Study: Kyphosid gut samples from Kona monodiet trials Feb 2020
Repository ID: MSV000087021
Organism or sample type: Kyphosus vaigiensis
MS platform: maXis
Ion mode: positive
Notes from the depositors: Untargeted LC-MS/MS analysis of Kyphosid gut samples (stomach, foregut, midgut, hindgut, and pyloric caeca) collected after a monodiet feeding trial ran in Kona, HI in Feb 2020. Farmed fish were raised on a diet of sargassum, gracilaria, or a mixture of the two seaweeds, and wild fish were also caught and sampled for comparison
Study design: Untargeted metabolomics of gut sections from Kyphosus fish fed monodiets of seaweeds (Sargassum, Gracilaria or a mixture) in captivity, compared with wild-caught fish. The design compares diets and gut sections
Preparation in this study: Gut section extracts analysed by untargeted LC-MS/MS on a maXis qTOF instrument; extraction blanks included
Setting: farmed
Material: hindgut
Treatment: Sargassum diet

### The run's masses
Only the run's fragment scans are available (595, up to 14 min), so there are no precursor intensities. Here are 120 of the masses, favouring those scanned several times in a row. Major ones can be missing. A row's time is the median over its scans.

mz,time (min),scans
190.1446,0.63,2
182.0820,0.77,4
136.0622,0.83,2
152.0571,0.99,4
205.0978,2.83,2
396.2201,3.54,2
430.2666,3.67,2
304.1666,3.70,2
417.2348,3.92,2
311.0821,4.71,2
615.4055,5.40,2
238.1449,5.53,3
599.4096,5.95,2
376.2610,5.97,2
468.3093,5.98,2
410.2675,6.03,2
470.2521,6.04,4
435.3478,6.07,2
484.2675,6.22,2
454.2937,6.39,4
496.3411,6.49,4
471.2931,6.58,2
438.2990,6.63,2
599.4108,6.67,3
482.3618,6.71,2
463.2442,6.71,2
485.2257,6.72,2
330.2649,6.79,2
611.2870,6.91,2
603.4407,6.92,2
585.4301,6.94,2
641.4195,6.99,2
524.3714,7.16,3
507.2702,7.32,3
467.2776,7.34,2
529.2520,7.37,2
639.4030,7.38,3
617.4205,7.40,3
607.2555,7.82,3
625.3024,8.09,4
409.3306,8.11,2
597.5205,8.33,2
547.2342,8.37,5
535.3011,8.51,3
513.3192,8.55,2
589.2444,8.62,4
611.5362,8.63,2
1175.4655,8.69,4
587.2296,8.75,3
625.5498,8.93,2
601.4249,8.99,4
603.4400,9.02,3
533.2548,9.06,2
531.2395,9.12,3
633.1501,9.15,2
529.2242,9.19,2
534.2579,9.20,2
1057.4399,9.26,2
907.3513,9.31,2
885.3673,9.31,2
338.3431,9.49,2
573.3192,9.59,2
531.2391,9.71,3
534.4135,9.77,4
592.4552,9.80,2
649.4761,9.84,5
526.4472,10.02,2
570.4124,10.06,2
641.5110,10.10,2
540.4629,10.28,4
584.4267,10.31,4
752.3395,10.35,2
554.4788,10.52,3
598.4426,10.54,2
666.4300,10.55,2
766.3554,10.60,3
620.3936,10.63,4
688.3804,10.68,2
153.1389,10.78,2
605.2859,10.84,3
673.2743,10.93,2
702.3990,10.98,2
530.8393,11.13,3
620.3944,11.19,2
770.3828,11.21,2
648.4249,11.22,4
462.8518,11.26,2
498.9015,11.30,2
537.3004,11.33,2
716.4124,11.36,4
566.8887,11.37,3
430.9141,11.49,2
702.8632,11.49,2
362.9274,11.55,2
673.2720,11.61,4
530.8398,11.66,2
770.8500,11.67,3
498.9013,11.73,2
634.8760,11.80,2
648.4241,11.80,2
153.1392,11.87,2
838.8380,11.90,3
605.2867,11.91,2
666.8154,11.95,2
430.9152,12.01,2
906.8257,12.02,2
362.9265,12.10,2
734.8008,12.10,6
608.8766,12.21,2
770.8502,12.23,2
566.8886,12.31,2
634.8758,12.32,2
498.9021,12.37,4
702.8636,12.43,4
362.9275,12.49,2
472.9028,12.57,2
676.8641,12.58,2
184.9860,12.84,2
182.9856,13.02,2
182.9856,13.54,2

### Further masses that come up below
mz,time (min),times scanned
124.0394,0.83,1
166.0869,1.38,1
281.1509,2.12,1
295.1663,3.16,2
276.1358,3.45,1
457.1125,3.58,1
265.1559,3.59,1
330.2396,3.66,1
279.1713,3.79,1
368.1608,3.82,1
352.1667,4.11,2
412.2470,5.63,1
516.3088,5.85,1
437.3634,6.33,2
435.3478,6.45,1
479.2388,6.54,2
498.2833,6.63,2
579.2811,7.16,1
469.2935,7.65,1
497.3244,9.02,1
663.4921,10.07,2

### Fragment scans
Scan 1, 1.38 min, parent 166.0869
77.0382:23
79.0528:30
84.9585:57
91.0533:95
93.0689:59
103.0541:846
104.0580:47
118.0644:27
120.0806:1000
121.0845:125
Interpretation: Phenylalanine, C9H11NO2, [M+H]+, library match (level 2). SMILES O=C(O)C(N)Cc1ccccc1 A positional isomer or stereoisomer could give the same spectrum. Compound class: Organic acids and derivatives > Carboxylic acids and derivatives.
Assigned peaks:
120.0806: C8H10N+ phenylalanine immonium
103.0541: C8H7+ (loss of CH5NO2)
93.0689: C7H9+ (*Cc1ccccc1)
91.0533: C7H7+ benzyl/tropylium

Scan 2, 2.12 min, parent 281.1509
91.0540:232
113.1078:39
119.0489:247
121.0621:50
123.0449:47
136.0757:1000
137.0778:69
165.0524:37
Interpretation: Formula C14H20N2O4, ion [M+H]+. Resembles Tyrosyl-Valine (CC(C)C(NC(=O)C(N)Cc1ccc(O)cc1)C(=O)O) but not peak for peak; possibly an isomer. (Carboxylic acids and derivatives).
Assigned peaks:
136.0757: C8H10NO+
119.0489: C8H7O+
91.0540: C7H7+

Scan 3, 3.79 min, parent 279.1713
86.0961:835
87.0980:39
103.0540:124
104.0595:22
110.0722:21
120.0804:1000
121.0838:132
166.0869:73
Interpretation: C15H22N2O3, seen as [M+H]+. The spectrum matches H-Leu-Phe-OH, O=C(NC(Cc1ccccc1)C(=O)O)C(N)CC(C)C (MSI level 2). Regioisomers cannot be ruled out by MS2. (Carboxylic acids and derivatives).
Assigned peaks:
166.0869: C9H12NO2+
120.0804: C8H10N+
103.0540: C8H7+
86.0961: C5H12N+

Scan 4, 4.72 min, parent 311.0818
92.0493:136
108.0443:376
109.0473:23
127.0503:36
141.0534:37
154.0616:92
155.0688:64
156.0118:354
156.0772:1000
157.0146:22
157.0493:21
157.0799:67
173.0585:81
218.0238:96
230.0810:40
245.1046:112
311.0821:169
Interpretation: Likely Sulfadimethoxine, COc1cc(NS(=O)(=O)c2ccc(N)cc2)nc(OC)n1 (C12H14N4O4S, [M+H]+). (p = 0.79). Class: Benzene and substituted derivatives.
Candidates for C12H14N4O4S [M+H]+, with the chance of each:
79% Sulfadimethoxine, COc1cc(NS(=O)(=O)c2ccc(N)cc2)nc(OC)n1
9% sulphamoprine, COc1cc(OC)nc(NS(=O)(=O)c2ccc(N)cc2)n1
5% Sulfadoxine, COc1ncnc(NS(=O)(=O)c2ccc(N)cc2)c1OC
7% none of these
Assigned peaks:
311.0821: C12H15N4O4S+ precursor
218.0238: C6H8N3O4S+ (*S(=O)(=O)Nc1cc(OC)nc(OC)n1)
156.0772: C6H10N3O2+ (*Nc1cc(OC)nc(OC)n1)
156.0118: C6H6NO2S+ (*S(=O)(=O)c1ccc(N)cc1)
154.0616: C6H8N3O2+ (*Nc1cc(OC)nc(OC)n1)
108.0443: C6H6NO+
92.0493: C6H6N+ (*c1ccc(N)cc1)

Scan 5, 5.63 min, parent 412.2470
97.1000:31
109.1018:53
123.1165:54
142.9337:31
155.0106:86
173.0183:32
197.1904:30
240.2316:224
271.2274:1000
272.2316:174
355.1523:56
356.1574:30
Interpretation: [M+H]+ of LPE 13:0, C18H38NO7P (rule-based lipid annotation).
Assigned peaks:
271.2274: C16H31O3+
240.2316: C15H30NO+
155.0106: C3H8O5P+
123.1165: C9H15+
109.1018: C8H13+

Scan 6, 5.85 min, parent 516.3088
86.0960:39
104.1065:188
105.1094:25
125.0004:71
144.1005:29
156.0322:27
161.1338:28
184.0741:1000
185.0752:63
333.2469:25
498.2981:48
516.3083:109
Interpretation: Fragments are those of a lysophosphatidylcholine. Mass fits LPC 18:4, C26H46NO7P, as [M+H]+.
Assigned peaks:
516.3083: C26H47NO7P+ precursor
498.2981: C26H45NO6P+ (loss of H2O)
184.0741: C5H15NO4P+
125.0004: C2H6O4P+
104.1065: C5H14NO+

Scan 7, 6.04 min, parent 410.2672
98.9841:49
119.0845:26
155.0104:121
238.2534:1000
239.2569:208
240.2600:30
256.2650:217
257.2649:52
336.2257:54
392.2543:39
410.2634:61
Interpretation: [M+H]+ of LPE O-14:1, C19H40NO6P. (p = 0.92).
Assigned peaks:
410.2634: C19H41NO6P+ precursor
238.2534: C16H32N+
155.0104: C3H8O5P+
98.9841: H4O4P+

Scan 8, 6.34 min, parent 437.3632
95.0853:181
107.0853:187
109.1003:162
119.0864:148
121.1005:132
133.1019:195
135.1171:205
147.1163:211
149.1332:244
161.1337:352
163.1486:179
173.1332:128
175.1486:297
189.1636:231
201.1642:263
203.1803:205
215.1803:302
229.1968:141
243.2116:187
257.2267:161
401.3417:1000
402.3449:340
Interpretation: Tentatively CC(CCCC(CO)CO)C1CCC2C3C(O)CC4CC(O)CCC4(C)C3CCC12C or a related isomer (C27H48O4, [M+H]+). (p = 0.52). Class: Steroids and steroid derivatives.
Candidates for C27H48O4 [M+H]+, with the chance of each:
26% CC(CCCC(CO)CO)C1CCC2C3C(O)CC4CC(O)CCC4(C)C3CCC12C
74% none of these
Assigned peaks:
401.3417: C27H45O2+ (loss of 2 H2O)
215.1803: C16H23+
203.1803: C15H23+
201.1642: C15H21+
189.1636: C14H21+
175.1486: C13H19+
173.1332: C13H17+
163.1486: C12H19+
149.1332: C11H17+
147.1163: C11H15+
135.1171: C10H15+
133.1019: C10H13+
121.1005: C9H13+
119.0864: C9H11+
109.1003: C8H13+
107.0853: C8H11+
95.0853: C7H11+

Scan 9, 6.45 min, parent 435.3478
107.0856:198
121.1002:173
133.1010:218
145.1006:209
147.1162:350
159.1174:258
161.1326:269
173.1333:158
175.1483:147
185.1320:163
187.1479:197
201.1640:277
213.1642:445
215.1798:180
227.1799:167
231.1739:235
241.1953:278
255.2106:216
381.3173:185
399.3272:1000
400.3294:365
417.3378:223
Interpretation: [M+H-H2O]+ of Latimerol (C27H48O5); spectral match. CC(CCCC(CO)CO)C1CCC2C3C(O)CC4CC(O)CCC4(C)C3CC(O)C12C Could also be 5beta-Bufol (CC(CCCC(C)(O)CO)C1CCC2C3C(O)CC4CC(O)CCC4(C)C3CC(O)C12C). (Steroids and steroid derivatives).
Assigned peaks:
417.3378: C27H45O3+ (loss of H2O)
399.3272: C27H43O2+ (loss of 2 H2O)
231.1739: C16H23O+
227.1799: C17H23+
215.1798: C16H23+
213.1642: C16H21+
201.1640: C15H21+
187.1479: C14H19+
185.1320: C14H17+
175.1483: C13H19+
173.1333: C13H17+
161.1326: C12H17+
159.1174: C12H15+
147.1162: C11H15+
145.1006: C11H13+
133.1010: C10H13+
121.1002: C9H13+
107.0856: C8H11+

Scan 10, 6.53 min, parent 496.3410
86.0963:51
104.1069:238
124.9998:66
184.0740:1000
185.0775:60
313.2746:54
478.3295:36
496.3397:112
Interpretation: LPC 16:0, C24H50NO7P, [M+H]+; lysophosphatidylcholine by its class-specific fragments.
Assigned peaks:
496.3397: C24H51NO7P+ precursor
313.2746: C19H37O3+
184.0740: C5H15NO4P+
124.9998: C2H6O4P+
104.1069: C5H14NO+
86.0963: C5H12N+

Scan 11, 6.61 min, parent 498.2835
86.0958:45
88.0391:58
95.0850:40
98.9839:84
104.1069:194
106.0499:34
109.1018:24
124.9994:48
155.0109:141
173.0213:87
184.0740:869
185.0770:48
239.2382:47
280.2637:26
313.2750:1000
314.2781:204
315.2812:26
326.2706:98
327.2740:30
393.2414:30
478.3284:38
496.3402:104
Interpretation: A weak lead: LPS 16:0, C22H44NO9P, [M+H]+. (p = 0.68).
Assigned peaks:
313.2750: C19H37O3+
184.0740: C5H15NO4P+
173.0213: C3H10O6P+
155.0109: C3H8O5P+
124.9994: C2H6O4P+
104.1069: C5H14NO+
98.9839: H4O4P+
95.0850: C7H11+
88.0391: C3H6NO2+
86.0958: C5H12N+

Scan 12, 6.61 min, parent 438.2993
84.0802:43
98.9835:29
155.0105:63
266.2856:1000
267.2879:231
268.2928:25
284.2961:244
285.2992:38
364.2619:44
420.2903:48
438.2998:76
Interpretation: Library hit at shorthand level: LPE O-16:1 | C21H44NO6P | [M+H]+. Belongs to ether lysophosphatidylethanolamine.
Assigned peaks:
438.2998: C21H45NO6P+ precursor
364.2619: C18H39NO4P+ (loss of C3H6O2)
284.2961: C18H38NO+
155.0105: C3H8O5P+
98.9835: H4O4P+
84.0802: C5H10N+

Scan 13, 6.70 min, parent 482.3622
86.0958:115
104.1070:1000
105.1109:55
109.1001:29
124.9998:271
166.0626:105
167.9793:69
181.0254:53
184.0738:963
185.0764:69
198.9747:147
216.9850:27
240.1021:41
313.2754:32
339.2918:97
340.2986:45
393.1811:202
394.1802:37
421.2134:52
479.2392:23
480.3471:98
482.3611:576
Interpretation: Level 3: C24H52NO6P | [M+H]+ | LPC O-16:0 or isomer. The spectrum gives chain length, not branching or attachment site. Belongs to ether lysophosphatidylcholine.
Assigned peaks:
482.3611: C24H53NO6P+ precursor
184.0738: C5H15NO4P+
166.0626: C5H13NO3P+
124.9998: C2H6O4P+
104.1070: C5H14NO+
86.0958: C5H12N+

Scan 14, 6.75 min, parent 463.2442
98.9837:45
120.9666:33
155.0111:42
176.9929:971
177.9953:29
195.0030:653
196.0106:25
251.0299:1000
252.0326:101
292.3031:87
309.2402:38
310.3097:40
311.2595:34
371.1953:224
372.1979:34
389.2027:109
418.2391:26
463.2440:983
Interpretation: A weak lead: LPG O-14:1, C20H41O8P, [M+Na]+. (p = 0.61).
Assigned peaks:
463.2440: C20H41NaO8P+ precursor
371.1953: C17H33NaO5P+ (loss of C3H8O3)
251.0299: C6H13NaO7P+
195.0030: C3H9NaO6P+
176.9929: C3H7NaO5P+

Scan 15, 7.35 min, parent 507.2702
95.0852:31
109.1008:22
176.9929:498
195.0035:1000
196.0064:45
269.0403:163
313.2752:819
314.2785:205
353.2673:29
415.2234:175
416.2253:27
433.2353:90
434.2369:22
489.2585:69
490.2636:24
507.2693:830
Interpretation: [M+Na]+ of LPG 16:0, C22H45O9P. (p = 0.92).
Assigned peaks:
507.2693: C22H45NaO9P+ precursor
489.2585: C22H43NaO8P+ (loss of H2O)
433.2353: C21H38O7P+
269.0403: C6H15NaO8P+
195.0035: C3H9NaO6P+
176.9929: C3H7NaO5P+

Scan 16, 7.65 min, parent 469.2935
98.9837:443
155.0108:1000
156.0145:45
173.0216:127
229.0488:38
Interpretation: A weak lead: LPG O-16:1, C22H45O8P, [M+H]+. (p = 0.69).
Assigned peaks:
173.0216: C3H10O6P+
155.0108: C3H8O5P+
98.9837: H4O4P+

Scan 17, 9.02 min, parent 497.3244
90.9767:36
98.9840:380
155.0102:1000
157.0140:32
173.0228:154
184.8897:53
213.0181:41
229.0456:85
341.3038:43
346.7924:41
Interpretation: [M+H]+ of LPG O-18:1, C24H49O8P. (p = 0.91).
Assigned peaks:
341.3038: C21H41O3+
155.0102: C3H8O5P+
98.9840: H4O4P+

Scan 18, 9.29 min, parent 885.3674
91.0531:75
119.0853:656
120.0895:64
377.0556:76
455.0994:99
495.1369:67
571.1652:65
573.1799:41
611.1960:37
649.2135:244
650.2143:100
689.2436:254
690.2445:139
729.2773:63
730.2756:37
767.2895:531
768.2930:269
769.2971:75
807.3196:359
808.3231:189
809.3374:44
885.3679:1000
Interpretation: Tentatively CC(C)(c1ccccc1)c1ccc(OP2(=O)OCC3(CO2)COP(=O)(Oc2ccc(C(C)(C)c4ccccc4)cc2C(C)(C)c2ccccc2)OC3)c(C(C)(C)c2ccccc2)c1 (C53H58O8P2, [M+H]+). (p = 0.55).
Candidates for C53H58O8P2 [M+H]+, with the chance of each:
55% CC(C)(c1ccccc1)c1ccc(OP2(=O)OCC3(CO2)COP(=O)(Oc2ccc(C(C)(C)c4ccccc4)cc2C(C)(C)c2ccccc2)OC3)c(C(C)(C)c2ccccc2)c1
45% none of these
Assigned peaks:
885.3679: C53H59O8P2+ precursor
809.3374: C47H55O8P2+ (loss of C6H4)
807.3196: C47H53O8P2+ (loss of C6H6)
729.2773: C41H47O8P2+
690.2445: C45H40O3P2+•
119.0853: C9H11+

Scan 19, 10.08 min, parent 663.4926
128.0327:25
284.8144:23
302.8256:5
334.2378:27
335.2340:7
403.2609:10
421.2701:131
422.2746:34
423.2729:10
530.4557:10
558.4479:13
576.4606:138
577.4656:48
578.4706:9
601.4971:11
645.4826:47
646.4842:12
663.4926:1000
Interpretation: Tentatively Topostin D (D640), CCCCCCCCCCCCCC(CC(=O)NCC(=O)NC(CO)C(=O)O)OC(=O)CCCCCCCCCCCC(C)C or a related isomer (C36H68N2O7, [M+Na]+). (p = 0.53). Class: Carboxylic acids and derivatives.
Assigned peaks:
663.4926: C36H68N2NaO7+ precursor
645.4826: C36H66N2NaO6+ (loss of H2O)
558.4479: C33H61NNaO4+
334.2378: C20H32NO3+
128.0327: C3H7NNaO3+

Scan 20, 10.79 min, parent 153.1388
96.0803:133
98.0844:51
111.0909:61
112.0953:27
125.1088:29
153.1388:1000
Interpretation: C9H16N2, seen as [M+H]+. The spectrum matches 1,8-Diazabicyclo[5.4.0]undec-7-ene, C1CCC2=NCCCN2CC1 (MSI level 2). Belongs to Azepanes.
Assigned peaks:
153.1388: C9H17N2+ precursor
111.0909: C6H11N2+ (loss of C3H6)
96.0803: C6H10N+ (loss of C3H7N)

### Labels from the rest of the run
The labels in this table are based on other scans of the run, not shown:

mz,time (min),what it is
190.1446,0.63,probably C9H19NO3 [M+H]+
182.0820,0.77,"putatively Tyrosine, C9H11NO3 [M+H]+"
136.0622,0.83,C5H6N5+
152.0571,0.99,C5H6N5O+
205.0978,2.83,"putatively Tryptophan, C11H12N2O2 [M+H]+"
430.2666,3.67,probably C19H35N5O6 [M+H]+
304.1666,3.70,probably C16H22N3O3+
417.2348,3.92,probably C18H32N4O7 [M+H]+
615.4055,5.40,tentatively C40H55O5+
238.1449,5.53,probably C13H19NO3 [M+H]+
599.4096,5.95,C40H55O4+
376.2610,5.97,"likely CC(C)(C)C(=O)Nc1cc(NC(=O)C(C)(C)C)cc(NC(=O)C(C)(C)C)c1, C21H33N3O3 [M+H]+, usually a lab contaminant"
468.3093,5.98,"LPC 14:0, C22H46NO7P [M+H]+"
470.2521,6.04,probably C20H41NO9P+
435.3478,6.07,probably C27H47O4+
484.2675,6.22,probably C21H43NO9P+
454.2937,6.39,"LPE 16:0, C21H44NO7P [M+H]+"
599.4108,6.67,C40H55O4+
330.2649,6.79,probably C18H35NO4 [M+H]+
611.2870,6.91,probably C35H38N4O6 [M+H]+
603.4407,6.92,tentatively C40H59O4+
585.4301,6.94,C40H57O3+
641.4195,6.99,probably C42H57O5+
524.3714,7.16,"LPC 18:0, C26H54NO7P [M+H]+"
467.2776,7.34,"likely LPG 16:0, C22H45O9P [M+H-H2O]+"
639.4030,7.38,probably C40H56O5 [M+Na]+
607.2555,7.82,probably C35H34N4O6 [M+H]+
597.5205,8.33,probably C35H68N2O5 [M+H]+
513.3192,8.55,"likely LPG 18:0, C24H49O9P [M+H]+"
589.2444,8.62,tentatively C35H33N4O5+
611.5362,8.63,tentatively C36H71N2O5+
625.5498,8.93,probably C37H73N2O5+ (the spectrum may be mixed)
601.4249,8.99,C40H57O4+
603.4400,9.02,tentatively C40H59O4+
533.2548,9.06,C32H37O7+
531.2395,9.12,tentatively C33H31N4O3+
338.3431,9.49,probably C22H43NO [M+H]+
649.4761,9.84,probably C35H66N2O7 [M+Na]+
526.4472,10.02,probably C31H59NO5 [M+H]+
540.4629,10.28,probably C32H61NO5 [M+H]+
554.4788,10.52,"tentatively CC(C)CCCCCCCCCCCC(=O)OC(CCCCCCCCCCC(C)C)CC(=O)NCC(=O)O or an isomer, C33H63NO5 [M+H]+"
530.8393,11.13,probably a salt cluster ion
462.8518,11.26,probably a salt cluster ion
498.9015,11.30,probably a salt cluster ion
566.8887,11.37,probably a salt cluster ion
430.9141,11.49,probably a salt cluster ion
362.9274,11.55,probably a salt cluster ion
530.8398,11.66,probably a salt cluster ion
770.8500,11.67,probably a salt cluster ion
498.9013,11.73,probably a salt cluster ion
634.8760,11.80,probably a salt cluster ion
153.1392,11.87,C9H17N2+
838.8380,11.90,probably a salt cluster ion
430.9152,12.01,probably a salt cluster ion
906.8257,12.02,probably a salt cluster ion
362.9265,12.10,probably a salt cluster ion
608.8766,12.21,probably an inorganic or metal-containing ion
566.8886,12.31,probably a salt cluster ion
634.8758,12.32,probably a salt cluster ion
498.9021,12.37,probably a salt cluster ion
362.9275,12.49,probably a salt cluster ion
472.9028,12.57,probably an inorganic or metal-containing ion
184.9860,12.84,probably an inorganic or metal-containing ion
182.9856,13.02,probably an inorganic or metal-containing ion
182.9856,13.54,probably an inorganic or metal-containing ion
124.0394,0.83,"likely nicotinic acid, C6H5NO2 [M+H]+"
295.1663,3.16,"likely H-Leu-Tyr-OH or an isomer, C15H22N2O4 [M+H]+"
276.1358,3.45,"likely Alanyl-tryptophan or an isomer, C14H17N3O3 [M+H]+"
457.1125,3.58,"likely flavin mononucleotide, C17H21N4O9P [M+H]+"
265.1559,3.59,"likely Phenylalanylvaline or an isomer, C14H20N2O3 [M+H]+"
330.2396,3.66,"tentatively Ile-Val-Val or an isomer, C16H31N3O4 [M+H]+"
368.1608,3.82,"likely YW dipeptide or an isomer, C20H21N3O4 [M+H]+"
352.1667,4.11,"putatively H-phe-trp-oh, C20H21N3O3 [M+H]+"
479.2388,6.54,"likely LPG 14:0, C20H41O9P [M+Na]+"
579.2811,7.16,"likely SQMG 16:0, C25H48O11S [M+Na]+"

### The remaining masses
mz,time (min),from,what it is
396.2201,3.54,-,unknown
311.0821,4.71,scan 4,"likely Sulfadimethoxine, C12H14N4O4S [M+H]+, often an added standard"
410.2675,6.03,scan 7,"LPE O-14:1, C19H40NO6P [M+H]+"
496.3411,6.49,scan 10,"LPC 16:0, C24H50NO7P [M+H]+"
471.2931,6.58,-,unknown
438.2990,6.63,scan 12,"putatively LPE O-16:1, C21H44NO6P [M+H]+"
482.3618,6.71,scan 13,"tentatively LPC O-16:0 or an isomer, C24H52NO6P [M+H]+"
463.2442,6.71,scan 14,"tentatively LPG O-14:1, C20H41O8P [M+Na]+"
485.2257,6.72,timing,probably [M+2Na-H]+ of the molecule that gives 463.2442 (tentatively LPG O-14:1)
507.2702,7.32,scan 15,"LPG 16:0, C22H45O9P [M+Na]+"
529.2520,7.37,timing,probably [M+2Na-H]+ of the molecule that gives 507.2702 (LPG 16:0)
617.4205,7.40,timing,probably [M+H]+ of the molecule that gives 639.4030 (C40H56O5)
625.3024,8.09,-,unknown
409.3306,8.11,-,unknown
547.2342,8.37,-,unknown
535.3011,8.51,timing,probably [M+Na]+ of the molecule that gives 513.3192 (likely LPG 18:0)
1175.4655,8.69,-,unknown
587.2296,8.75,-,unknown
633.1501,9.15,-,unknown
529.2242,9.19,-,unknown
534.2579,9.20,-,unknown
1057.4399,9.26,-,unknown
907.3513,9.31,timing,"probably [M+Na]+ of the molecule that gives 885.3673 (C53H58O8P2), usually a lab contaminant"
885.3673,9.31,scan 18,"tentatively CC(C)(c1ccccc1)c1ccc(OP2(=O)OCC3(CO2)COP(=O)(Oc2ccc(C(C)(C)c4ccccc4)cc2C(C)(C)c2ccccc2)OC3)c(C(C)(C)c2ccccc2)c1, C53H58O8P2 [M+H]+, usually a lab contaminant"
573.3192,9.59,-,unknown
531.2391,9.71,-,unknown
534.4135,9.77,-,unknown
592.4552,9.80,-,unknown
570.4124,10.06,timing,probably [M+2Na-H]+ of the molecule that gives 526.4472 (C31H59NO5)
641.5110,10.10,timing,probably [M+H]+ of the molecule that gives 663.4921 (tentatively Topostin D (D640) or an isomer)
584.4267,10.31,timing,probably [M+2Na-H]+ of the molecule that gives 540.4629 (C32H61NO5)
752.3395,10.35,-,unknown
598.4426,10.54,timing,probably [M+2Na-H]+ of the molecule that gives 554.4788 (C33H63NO5)
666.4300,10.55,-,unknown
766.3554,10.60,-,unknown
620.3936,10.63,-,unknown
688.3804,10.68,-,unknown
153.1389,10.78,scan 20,"putatively 1,8-Diazabicyclo[5.4.0]undec-7-ene, C9H16N2 [M+H]+, usually a lab contaminant"
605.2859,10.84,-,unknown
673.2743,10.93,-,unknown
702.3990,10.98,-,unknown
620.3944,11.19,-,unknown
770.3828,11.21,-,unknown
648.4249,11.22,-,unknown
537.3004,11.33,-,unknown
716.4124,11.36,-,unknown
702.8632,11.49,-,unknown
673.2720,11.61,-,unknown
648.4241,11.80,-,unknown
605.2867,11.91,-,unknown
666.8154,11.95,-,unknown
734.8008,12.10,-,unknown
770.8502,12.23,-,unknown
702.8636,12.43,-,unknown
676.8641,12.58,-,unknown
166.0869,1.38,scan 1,"putatively Phenylalanine, C9H11NO2 [M+H]+"
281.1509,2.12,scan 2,"tentatively Tyrosyl-Valine or an isomer, C14H20N2O4 [M+H]+"
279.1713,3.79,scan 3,"putatively H-Leu-Phe-OH or an isomer, C15H22N2O3 [M+H]+"
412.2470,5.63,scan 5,"LPE 13:0, C18H38NO7P [M+H]+"
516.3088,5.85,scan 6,"LPC 18:4, C26H46NO7P [M+H]+"
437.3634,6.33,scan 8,"tentatively CC(CCCC(CO)CO)C1CCC2C3C(O)CC4CC(O)CCC4(C)C3CCC12C or an isomer, C27H48O4 [M+H]+"
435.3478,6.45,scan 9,"putatively Latimerol or an isomer, C27H48O5 [M+H-H2O]+"
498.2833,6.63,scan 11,"tentatively LPS 16:0, C22H44NO9P [M+H]+"
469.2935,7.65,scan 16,"tentatively LPG O-16:1, C22H45O8P [M+H]+"
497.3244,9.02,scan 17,"LPG O-18:1, C24H49O8P [M+H]+"
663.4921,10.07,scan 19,"tentatively Topostin D (D640) or an isomer, C36H68N2O7 [M+Na]+"

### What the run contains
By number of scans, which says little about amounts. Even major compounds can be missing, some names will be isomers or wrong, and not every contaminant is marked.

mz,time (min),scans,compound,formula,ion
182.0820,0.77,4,putatively Tyrosine,C9H11NO3,[M+H]+
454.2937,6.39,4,LPE 16:0,C21H44NO7P,[M+H]+
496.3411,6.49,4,LPC 16:0,C24H50NO7P,[M+H]+
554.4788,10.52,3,tentatively CC(C)CCCCCCCCCCCC(=O)OC(CCCCCCCCCCC(C)C)CC(=O)NCC(=O)O or an isomer,C33H63NO5,[M+H]+
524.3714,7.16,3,LPC 18:0,C26H54NO7P,[M+H]+
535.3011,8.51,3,likely LPG 18:0,C24H49O9P,probably [M+Na]+
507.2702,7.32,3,LPG 16:0,C22H45O9P,[M+Na]+
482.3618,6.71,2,tentatively LPC O-16:0 or an isomer,C24H52NO6P,[M+H]+
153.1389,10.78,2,"putatively 1,8-Diazabicyclo[5.4.0]undec-7-ene, usually a lab contaminant",C9H16N2,[M+H]+
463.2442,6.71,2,tentatively LPG O-14:1,C20H41O8P,[M+Na]+
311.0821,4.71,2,"likely Sulfadimethoxine, often an added standard",C12H14N4O4S,[M+H]+
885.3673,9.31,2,"tentatively CC(C)(c1ccccc1)c1ccc(OP2(=O)OCC3(CO2)COP(=O)(Oc2ccc(C(C)(C)c4ccccc4)cc2C(C)(C)c2ccccc2)OC3)c(C(C)(C)c2ccccc2)c1, usually a lab contaminant",C53H58O8P2,[M+H]+
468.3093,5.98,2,LPC 14:0,C22H46NO7P,[M+H]+
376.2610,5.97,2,"likely CC(C)(C)C(=O)Nc1cc(NC(=O)C(C)(C)C)cc(NC(=O)C(C)(C)C)c1, usually a lab contaminant",C21H33N3O3,[M+H]+
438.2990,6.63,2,putatively LPE O-16:1,C21H44NO6P,[M+H]+
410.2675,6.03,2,LPE O-14:1,C19H40NO6P,[M+H]+
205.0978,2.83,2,putatively Tryptophan,C11H12N2O2,[M+H]+
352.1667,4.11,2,putatively H-phe-trp-oh,C20H21N3O3,[M+H]+
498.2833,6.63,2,tentatively LPS 16:0,C22H44NO9P,[M+H]+
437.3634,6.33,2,tentatively CC(CCCC(CO)CO)C1CCC2C3C(O)CC4CC(O)CCC4(C)C3CCC12C or an isomer,C27H48O4,[M+H]+
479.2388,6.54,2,likely LPG 14:0,C20H41O9P,[M+Na]+
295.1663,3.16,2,likely H-Leu-Tyr-OH or an isomer,C15H22N2O4,[M+H]+
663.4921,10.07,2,tentatively Topostin D (D640) or an isomer,C36H68N2O7,[M+Na]+
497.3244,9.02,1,LPG O-18:1,C24H49O8P,[M+H]+
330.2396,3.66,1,tentatively Ile-Val-Val or an isomer,C16H31N3O4,[M+H]+
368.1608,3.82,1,likely YW dipeptide or an isomer,C20H21N3O4,[M+H]+
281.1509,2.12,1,tentatively Tyrosyl-Valine or an isomer,C14H20N2O4,[M+H]+
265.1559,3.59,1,likely Phenylalanylvaline or an isomer,C14H20N2O3,[M+H]+
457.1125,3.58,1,likely flavin mononucleotide,C17H21N4O9P,[M+H]+
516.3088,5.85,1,LPC 18:4,C26H46NO7P,[M+H]+
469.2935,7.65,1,tentatively LPG O-16:1,C22H45O8P,[M+H]+
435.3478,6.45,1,putatively Latimerol or an isomer,C27H48O5,[M+H-H2O]+
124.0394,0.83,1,likely nicotinic acid,C6H5NO2,[M+H]+
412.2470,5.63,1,LPE 13:0,C18H38NO7P,[M+H]+
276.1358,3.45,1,likely Alanyl-tryptophan or an isomer,C14H17N3O3,[M+H]+
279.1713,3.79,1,putatively H-Leu-Phe-OH or an isomer,C15H22N2O3,[M+H]+
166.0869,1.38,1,putatively Phenylalanine,C9H11NO2,[M+H]+
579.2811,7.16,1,likely SQMG 16:0,C25H48O11S,[M+Na]+